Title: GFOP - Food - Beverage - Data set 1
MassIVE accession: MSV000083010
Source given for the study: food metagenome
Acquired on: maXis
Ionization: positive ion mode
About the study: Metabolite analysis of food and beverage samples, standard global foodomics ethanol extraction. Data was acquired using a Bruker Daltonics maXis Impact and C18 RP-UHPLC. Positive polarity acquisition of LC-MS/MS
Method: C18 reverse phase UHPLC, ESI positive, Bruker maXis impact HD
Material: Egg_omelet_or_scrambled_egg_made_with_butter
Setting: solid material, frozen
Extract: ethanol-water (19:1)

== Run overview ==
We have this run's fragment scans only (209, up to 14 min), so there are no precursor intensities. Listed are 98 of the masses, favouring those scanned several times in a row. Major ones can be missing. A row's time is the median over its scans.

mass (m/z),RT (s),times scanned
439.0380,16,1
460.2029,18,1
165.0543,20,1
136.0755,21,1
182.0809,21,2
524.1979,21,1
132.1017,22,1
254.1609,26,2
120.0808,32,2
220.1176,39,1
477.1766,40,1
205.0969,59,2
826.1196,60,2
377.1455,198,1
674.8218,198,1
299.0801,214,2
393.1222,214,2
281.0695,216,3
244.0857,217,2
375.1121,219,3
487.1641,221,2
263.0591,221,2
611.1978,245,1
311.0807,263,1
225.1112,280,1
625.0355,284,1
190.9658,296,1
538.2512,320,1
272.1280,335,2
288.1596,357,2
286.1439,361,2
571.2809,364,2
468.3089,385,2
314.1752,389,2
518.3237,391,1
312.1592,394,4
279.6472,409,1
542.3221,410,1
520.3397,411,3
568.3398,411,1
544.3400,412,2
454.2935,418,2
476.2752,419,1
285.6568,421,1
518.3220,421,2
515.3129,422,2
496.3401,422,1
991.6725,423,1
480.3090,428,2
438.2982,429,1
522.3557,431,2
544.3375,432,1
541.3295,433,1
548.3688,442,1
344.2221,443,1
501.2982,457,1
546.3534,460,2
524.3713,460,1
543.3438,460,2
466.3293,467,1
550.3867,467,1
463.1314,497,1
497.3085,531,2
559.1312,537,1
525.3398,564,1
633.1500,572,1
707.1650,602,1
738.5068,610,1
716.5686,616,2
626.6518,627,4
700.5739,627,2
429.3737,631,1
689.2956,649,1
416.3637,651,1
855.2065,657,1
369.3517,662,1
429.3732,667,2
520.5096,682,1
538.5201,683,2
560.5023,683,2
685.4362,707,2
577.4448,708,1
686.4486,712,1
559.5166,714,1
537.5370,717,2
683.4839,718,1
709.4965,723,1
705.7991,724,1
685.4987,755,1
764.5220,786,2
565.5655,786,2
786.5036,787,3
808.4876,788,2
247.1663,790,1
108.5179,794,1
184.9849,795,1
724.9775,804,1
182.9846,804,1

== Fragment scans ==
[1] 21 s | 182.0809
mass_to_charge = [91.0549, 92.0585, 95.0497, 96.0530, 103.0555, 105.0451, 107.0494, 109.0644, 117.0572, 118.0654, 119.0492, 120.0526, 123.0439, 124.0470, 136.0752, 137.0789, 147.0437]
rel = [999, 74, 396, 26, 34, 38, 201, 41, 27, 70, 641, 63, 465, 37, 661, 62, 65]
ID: Tyrosine, C9H11NO3, [M+H]+, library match (level 2). SMILES c1cc(O)ccc1CC(N)C(=O)O.
Peak assignments: 147.0437 C9H7O2+ (H2O + NH3 lost); 136.0752 C8H10NO+ tyrosine immonium; 123.0439 C7H7O2+ (C2H5NO lost); 119.0492 C8H7O+ (CH5NO2 lost); 118.0654 C8H8N+ (CH2O2 + H2O lost); 109.0644 C7H9O+ (*Cc1ccc(O)cc1); 107.0494 C7H7O+ hydroxybenzyl; 95.0497 C6H7O+ (*c1ccc(O)cc1); 91.0549 C7H7+ benzyl/tropylium

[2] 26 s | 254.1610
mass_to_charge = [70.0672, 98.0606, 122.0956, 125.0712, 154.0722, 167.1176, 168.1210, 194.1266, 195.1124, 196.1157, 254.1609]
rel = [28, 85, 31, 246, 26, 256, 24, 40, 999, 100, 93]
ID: [M+H]+ of C11H19N5O2; a weak lead is Verpacamide A, NC(N)=NCCCC1NC(=O)C2CCCN2C1=O or something close to it.
Peak assignments: 254.1609 C11H20N5O2+ (precursor); 195.1124 C10H15N2O2+ (CH5N3 lost); 167.1176 C9H15N2O+ (C2H5N3O lost); 125.0712 C6H9N2O+; 98.0606 C5H8NO+

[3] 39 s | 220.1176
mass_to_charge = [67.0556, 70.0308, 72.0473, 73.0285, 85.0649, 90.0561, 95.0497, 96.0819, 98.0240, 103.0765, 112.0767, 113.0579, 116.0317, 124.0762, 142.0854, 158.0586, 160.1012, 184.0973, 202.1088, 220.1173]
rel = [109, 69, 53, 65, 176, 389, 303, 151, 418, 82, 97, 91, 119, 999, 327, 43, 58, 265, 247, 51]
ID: [M+H]+ of C9H17NO5; best candidate, uncertain: pantothenic acid, CC(C)(CO)C(O)C(=O)NCCC(=O)O. This scan alone may not settle the call.
Peak assignments: 220.1173 C9H18NO5+ (precursor); 184.0973 C9H14NO3+ (2 H2O lost); 142.0854 C7H12NO2+ (C2H6O3 lost); 124.0762 C7H10NO+; 98.0240 C4H4NO2+; 95.0497 C6H7O+; 85.0649 C5H9O+; 73.0285 C3H5O2+
Possible structures for C9H17NO5 [M+H]+ (probability): pantothenic acid, CC(C)(CO)C(O)C(=O)NCCC(=O)O 58%; 3-[(3,5-dihydroxy-3-methylpentanoyl)amino]propanoic acid, CC(O)(CCO)CC(=O)NCCC(=O)O 7%; 3-[(2,4-dihydroxy-4-methylpentanoyl)amino]propanoic acid, CC(C)(O)CC(O)C(=O)NCCC(=O)O 3%; 3-[(2,5-dihydroxy-4-methylpentanoyl)amino]propanoic acid, CC(CO)CC(O)C(=O)NCCC(=O)O 3%; not listed 29%

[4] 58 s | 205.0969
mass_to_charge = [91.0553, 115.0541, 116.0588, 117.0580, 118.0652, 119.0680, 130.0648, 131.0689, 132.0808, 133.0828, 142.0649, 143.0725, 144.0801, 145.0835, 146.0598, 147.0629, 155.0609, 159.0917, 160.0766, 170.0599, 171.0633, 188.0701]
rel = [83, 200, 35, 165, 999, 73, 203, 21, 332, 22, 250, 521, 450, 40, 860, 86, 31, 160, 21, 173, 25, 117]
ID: Neutral formula C11H12N2O2 ([M+H]+); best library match Tryptophan, SMILES NC(Cc1c[nH]c2ccccc12)C(=O)O. Stereochemistry is not determined.
Peak assignments: 188.0701 C11H10NO2+ (NH3 lost); 170.0599 C11H8NO+ (H2O + NH3 lost); 159.0917 C10H11N2+ tryptophan immonium; 146.0598 C9H8NO+ (C2H5NO lost); 144.0801 C10H10N+ (CH3NO2 lost); 143.0725 C10H9N+•; 142.0649 C10H8N+ (CH5NO2 lost); 132.0808 C9H10N+ (*Cc1c[nH]c2ccccc12); 130.0648 C9H8N+ indolylmethyl (quinolinium); 118.0652 C8H8N+ (*c1c[nH]c2ccccc12); 117.0580 C8H7N+•; 115.0541 C9H7+ (C2H6N2O2 lost)

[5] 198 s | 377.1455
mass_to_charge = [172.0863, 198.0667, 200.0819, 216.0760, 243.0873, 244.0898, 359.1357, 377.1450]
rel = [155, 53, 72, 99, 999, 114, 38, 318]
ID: Neutral formula C17H20N4O6 ([M+H]+); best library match Riboflavin, SMILES Cc1cc2c(cc1C)nc1c(=O)[nH]c(=O)nc-1n2CC(O)C(O)C(O)CO.
Peak assignments: 377.1450 C17H21N4O6+ (precursor); 359.1357 C17H19N4O5+ (H2O lost); 243.0873 C12H11N4O2+ (*n1c2nc(=O)[nH]c(=O)c-2nc2cc(C)c(C)cc21); 200.0819 C11H10N3O+; 198.0667 C11H8N3O+; 172.0863 C10H10N3+

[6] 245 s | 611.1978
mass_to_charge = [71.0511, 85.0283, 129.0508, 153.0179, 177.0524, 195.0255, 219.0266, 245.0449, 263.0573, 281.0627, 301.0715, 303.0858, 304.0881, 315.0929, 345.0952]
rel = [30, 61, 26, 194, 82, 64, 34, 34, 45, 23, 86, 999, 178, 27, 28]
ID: [M+H]+ of C28H34O15; a weak lead is Hesperidin, COc1ccc(C2CC(=O)c3c(O)cc(OC4OC(COC5OC(C)C(O)C(O)C5O)C(O)C(O)C4O)cc3O2)cc1O or something close to it. Likely class: Flavonoids.
Peak assignments: 303.0858 C16H15O6+; 153.0179 C7H5O4+; 85.0283 C4H5O2+

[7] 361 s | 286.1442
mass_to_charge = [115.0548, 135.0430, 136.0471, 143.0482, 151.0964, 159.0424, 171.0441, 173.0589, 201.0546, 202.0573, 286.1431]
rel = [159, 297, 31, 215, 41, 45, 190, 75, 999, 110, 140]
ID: Level 2: Piperine | C17H19NO3 | [M+H]+ | O=C(C=CC=Cc1ccc2c(c1)OCO2)N1CCCCC1.
Peak assignments: 286.1431 C17H20NO3+ (precursor); 201.0546 C12H9O3+ (*C(=O)C=CC=Cc1ccc2c(c1)OCO2); 173.0589 C11H9O2+ (*C=CC=Cc1ccc2c(c1)OCO2); 171.0441 C11H7O2+; 143.0482 C10H7O+; 135.0430 C8H7O2+; 115.0548 C9H7+

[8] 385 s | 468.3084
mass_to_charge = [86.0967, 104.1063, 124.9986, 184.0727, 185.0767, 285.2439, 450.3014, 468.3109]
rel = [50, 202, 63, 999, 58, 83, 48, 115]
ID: Lipid: LPC 14:0 (C22H46NO7P, [M+H]+). Branching and the place of the chain on the backbone are not determined.
Peak assignments: 468.3109 C22H47NO7P+ (precursor); 184.0727 C5H15NO4P+; 104.1063 C5H14NO+; 86.0967 C5H12N+

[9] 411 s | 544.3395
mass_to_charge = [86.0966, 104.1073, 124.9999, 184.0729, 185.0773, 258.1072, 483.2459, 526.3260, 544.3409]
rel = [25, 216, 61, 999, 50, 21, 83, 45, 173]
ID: Lipid: LPC 20:4 (C28H50NO7P, [M+H]+).
Peak assignments: 544.3409 C28H51NO7P+ (precursor); 184.0729 C5H15NO4P+; 124.9999 C2H6O4P+; 104.1073 C5H14NO+

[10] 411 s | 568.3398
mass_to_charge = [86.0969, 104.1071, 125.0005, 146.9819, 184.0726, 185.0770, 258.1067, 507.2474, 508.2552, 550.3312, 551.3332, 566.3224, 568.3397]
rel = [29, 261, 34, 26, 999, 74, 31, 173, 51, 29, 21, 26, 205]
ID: Likely the lipid LPC 22:6 (C30H50NO7P, [M+H]+).
Peak assignments: 568.3397 C30H51NO7P+ (precursor); 184.0726 C5H15NO4P+; 104.1071 C5H14NO+

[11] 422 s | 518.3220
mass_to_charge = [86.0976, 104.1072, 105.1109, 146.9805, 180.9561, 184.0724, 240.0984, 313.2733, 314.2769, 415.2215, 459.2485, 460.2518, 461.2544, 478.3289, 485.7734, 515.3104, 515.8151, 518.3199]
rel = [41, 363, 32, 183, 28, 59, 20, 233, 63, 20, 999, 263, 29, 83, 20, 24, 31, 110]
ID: C24H50NO7P, [M+Na]+: LPC 16:0 or an isomer (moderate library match).
Peak assignments: 518.3199 C24H50NNaO7P+ (precursor); 459.2485 C21H41NaO7P+ (C3H9N lost); 415.2215 C19H37NaO6P+; 313.2733 C19H37O3+; 104.1072 C5H14NO+

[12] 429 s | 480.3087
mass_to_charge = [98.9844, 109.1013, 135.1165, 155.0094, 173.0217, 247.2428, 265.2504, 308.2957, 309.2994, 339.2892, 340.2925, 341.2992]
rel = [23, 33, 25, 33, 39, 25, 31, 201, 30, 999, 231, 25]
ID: Level 3: LPE 18:1 | C23H46NO7P | [M+H]+.
Peak assignments: 339.2892 C21H39O3+

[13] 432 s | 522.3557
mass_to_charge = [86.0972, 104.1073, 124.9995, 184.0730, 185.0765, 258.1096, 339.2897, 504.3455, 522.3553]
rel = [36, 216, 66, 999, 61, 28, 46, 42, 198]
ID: LPC 18:1, C26H52NO7P, [M+H]+; lysophosphatidylcholine by its class-specific fragments.
Peak assignments: 522.3553 C26H53NO7P+ (precursor); 504.3455 C26H51NO6P+ (H2O lost); 339.2897 C21H39O3+; 184.0730 C5H15NO4P+; 124.9995 C2H6O4P+; 104.1073 C5H14NO+

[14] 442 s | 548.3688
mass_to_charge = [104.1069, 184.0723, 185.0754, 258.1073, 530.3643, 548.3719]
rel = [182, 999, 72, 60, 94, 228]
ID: [M+H]+ of LPC 20:2, C28H54NO7P (rule-based lipid annotation). Double-bond position and branching are not determined.
Peak assignments: 548.3719 C28H55NO7P+ (precursor); 184.0723 C5H15NO4P+; 104.1069 C5H14NO+

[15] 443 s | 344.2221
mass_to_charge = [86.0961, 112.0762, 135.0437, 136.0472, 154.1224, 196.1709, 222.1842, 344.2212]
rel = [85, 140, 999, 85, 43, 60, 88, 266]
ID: Putatively Piperolein B (C21H29NO3, [M+H]+): C(=O)(CCCCCCC=Cc1ccc2c(c1)OCO2)N1CCCCC1.
Peak assignments: 344.2212 C21H30NO3+ (precursor); 222.1842 C14H24NO+ (*C=CCCCCCCC(=O)N1CCCCC1); 154.1224 C9H16NO+ (*CCCC(=O)N1CCCCC1); 135.0437 C8H7O2+; 112.0762 C6H10NO+ (*C(=O)N1CCCCC1); 86.0961 C5H12N+ (*N1CCCCC1)

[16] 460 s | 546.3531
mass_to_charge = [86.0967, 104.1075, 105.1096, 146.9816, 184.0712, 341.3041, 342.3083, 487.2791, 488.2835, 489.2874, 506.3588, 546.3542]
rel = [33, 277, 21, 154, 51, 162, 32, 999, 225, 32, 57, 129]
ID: LPC 18:0, C26H54NO7P, [M+Na]+ (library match).
Peak assignments: 546.3542 C26H54NNaO7P+ (precursor); 487.2791 C23H45NaO7P+ (C3H9N lost); 341.3041 C21H41O3+; 146.9816 C2H5NaO4P+; 104.1075 C5H14NO+; 86.0967 C5H12N+

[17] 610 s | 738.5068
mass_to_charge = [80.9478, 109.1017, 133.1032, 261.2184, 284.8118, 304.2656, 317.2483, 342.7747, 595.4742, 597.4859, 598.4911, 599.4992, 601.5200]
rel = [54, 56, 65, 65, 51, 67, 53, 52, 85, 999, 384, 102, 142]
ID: Level 3: PE 36:5 | C41H72NO8P | [M+H]+.
Peak assignments: 601.5200 C39H69O4+; 597.4859 C39H65O4+; 109.1017 C8H13+

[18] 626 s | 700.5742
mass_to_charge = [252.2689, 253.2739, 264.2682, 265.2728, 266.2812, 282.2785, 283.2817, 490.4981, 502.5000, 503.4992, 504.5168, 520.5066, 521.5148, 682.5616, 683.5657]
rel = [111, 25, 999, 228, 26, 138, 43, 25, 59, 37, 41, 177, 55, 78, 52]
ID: HexCer 18:1;O2/16:0, C40H77NO8, [M+H]+; hexosylceramide by its class-specific fragments.
Peak assignments: 682.5616 C40H76NO7+ (H2O lost); 520.5066 C34H66NO2+; 282.2785 C18H36NO+; 264.2682 C18H34N+; 252.2689 C17H34N+

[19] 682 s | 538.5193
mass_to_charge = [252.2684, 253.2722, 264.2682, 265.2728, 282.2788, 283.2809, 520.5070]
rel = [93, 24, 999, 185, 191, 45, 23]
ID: The fragments point to ceramide: Cer 18:1;O2/16:0, C34H67NO3, [M+H]+.
Peak assignments: 282.2788 C18H36NO+; 264.2682 C18H34N+; 252.2684 C17H34N+

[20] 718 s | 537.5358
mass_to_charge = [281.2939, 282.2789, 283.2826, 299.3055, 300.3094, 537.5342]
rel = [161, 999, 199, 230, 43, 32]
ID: [M+H]+ of C34H68N2O2; a weak lead is N-[2-(hexadecanoylamino)ethyl]hexadecanamide, CCCCCCCCCCCCCCCC(=O)NCCNC(=O)CCCCCCCCCCCCCCC or something close to it.
Peak assignments: 537.5342 C34H69N2O2+ (precursor); 299.3055 C18H39N2O+; 282.2789 C18H36NO+; 281.2939 C18H37N2+

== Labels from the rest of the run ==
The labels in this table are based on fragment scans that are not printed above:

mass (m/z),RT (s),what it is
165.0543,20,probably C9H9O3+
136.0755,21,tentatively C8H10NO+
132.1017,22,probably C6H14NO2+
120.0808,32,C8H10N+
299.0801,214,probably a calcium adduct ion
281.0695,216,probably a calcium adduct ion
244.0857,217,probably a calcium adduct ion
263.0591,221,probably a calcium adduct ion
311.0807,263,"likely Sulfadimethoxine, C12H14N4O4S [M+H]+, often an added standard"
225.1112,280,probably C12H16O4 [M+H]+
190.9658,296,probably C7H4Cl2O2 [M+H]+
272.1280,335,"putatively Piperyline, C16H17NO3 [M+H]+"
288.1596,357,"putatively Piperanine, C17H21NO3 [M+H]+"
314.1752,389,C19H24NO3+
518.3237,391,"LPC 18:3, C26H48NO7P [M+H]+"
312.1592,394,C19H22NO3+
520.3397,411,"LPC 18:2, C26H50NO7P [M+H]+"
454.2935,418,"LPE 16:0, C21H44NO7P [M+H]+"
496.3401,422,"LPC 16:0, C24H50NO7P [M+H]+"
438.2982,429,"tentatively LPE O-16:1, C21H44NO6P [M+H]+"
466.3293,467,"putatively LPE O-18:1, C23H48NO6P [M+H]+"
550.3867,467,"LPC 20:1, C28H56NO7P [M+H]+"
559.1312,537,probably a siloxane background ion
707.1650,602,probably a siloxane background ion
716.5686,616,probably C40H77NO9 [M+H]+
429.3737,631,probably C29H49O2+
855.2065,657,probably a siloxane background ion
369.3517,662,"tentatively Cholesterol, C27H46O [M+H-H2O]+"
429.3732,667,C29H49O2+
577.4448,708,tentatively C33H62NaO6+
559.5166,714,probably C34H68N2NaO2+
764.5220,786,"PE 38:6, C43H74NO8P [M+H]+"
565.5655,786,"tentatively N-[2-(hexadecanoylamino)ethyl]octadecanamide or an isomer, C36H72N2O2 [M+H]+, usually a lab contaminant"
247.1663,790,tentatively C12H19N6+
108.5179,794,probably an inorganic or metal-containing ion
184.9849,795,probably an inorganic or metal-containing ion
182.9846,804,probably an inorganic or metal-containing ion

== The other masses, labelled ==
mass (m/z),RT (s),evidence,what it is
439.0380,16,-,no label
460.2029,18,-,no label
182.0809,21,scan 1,"putatively Tyrosine, C9H11NO3 [M+H]+"
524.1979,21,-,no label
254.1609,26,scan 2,"tentatively Verpacamide A or an isomer, C11H19N5O2 [M+H]+"
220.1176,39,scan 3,"tentatively pantothenic acid, C9H17NO5 [M+H]+"
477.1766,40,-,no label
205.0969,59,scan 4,"putatively Tryptophan, C11H12N2O2 [M+H]+"
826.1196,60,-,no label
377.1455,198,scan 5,"putatively Riboflavin, C17H20N4O6 [M+H]+"
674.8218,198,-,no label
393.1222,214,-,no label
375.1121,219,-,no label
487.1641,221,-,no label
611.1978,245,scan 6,"tentatively Hesperidin or an isomer, C28H34O15 [M+H]+"
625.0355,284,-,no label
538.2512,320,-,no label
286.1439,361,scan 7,"putatively Piperine, C17H19NO3 [M+H]+"
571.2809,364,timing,probably [2M+H]+ of the molecule that gives 286.1439 (putatively Piperine)
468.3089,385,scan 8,"LPC 14:0, C22H46NO7P [M+H]+"
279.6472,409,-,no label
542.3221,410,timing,probably [M+Na]+ of the molecule that gives 520.3397 (LPC 18:2)
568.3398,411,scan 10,"likely LPC 22:6, C30H50NO7P [M+H]+"
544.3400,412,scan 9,"LPC 20:4, C28H50NO7P [M+H]+"
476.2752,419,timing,probably [M+Na]+ of the molecule that gives 454.2935 (LPE 16:0)
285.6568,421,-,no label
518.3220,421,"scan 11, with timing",probably [M+Na]+ of the molecule that gives 496.3401 (LPC 16:0)
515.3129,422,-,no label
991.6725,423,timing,probably [2M+H]+ of the molecule that gives 496.3401 (LPC 16:0)
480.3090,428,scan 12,"LPE 18:1, C23H46NO7P [M+H]+"
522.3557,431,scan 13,"LPC 18:1, C26H52NO7P [M+H]+"
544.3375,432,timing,probably [M+Na]+ of the molecule that gives 522.3557 (LPC 18:1)
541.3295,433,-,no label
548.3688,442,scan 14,"LPC 20:2, C28H54NO7P [M+H]+"
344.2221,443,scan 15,"putatively Piperolein B, C21H29NO3 [M+H]+"
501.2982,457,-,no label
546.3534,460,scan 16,"putatively LPC 18:0, C26H54NO7P [M+Na]+"
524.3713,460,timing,probably [M+H]+ of the molecule that gives 546.3534 (putatively LPC 18:0)
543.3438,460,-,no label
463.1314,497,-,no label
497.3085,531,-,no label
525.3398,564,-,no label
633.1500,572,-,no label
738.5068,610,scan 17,"PE 36:5, C41H72NO8P [M+H]+"
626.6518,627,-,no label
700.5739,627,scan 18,"HexCer 18:1;O2/16:0, C40H77NO8 [M+H]+"
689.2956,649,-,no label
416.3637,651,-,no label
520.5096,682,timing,probably [M+H-H2O]+ of the molecule that gives 538.5201 (Cer 18:1;O2/16:0)
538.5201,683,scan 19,"Cer 18:1;O2/16:0, C34H67NO3 [M+H]+"
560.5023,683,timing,probably [M+Na]+ of the molecule that gives 538.5201 (Cer 18:1;O2/16:0)
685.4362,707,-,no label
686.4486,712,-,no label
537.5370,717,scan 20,"tentatively N-[2-(hexadecanoylamino)ethyl]hexadecanamide or an isomer, C34H68N2O2 [M+H]+, usually a lab contaminant"
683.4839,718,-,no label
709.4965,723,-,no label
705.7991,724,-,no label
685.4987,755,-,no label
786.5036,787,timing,probably [M+Na]+ of the molecule that gives 764.5220 (PE 38:6)
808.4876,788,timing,probably [M+2Na-H]+ of the molecule that gives 764.5220 (PE 38:6)
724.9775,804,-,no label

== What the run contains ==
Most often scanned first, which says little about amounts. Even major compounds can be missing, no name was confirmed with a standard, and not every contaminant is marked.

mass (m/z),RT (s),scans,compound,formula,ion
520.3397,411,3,LPC 18:2,C26H50NO7P,[M+H]+
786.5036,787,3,PE 38:6,C43H74NO8P,probably [M+Na]+
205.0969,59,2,putatively Tryptophan,C11H12N2O2,[M+H]+
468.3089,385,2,LPC 14:0,C22H46NO7P,[M+H]+
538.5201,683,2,Cer 18:1;O2/16:0,C34H67NO3,[M+H]+
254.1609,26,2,tentatively Verpacamide A or an isomer,C11H19N5O2,[M+H]+
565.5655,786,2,"tentatively N-[2-(hexadecanoylamino)ethyl]octadecanamide or an isomer, usually a lab contaminant",C36H72N2O2,[M+H]+
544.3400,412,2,LPC 20:4,C28H50NO7P,[M+H]+
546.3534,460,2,putatively LPC 18:0,C26H54NO7P,[M+Na]+
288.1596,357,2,putatively Piperanine,C17H21NO3,[M+H]+
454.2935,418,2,LPE 16:0,C21H44NO7P,[M+H]+
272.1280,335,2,putatively Piperyline,C16H17NO3,[M+H]+
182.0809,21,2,putatively Tyrosine,C9H11NO3,[M+H]+
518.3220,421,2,LPC 16:0,C24H50NO7P,probably [M+Na]+
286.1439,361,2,putatively Piperine,C17H19NO3,[M+H]+
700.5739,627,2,HexCer 18:1;O2/16:0,C40H77NO8,[M+H]+
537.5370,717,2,"tentatively N-[2-(hexadecanoylamino)ethyl]hexadecanamide or an isomer, usually a lab contaminant",C34H68N2O2,[M+H]+
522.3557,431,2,LPC 18:1,C26H52NO7P,[M+H]+
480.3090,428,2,LPE 18:1,C23H46NO7P,[M+H]+
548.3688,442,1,LPC 20:2,C28H54NO7P,[M+H]+
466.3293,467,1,putatively LPE O-18:1,C23H48NO6P,[M+H]+
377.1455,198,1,putatively Riboflavin,C17H20N4O6,[M+H]+
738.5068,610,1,PE 36:5,C41H72NO8P,[M+H]+
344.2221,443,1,putatively Piperolein B,C21H29NO3,[M+H]+
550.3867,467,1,LPC 20:1,C28H56NO7P,[M+H]+
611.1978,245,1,tentatively Hesperidin or an isomer,C28H34O15,[M+H]+
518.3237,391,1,LPC 18:3,C26H48NO7P,[M+H]+
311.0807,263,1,"likely Sulfadimethoxine, often an added standard",C12H14N4O4S,[M+H]+
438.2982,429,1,tentatively LPE O-16:1,C21H44NO6P,[M+H]+
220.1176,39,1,tentatively pantothenic acid,C9H17NO5,[M+H]+
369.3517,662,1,tentatively Cholesterol,C27H46O,[M+H-H2O]+
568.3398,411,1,likely LPC 22:6,C30H50NO7P,[M+H]+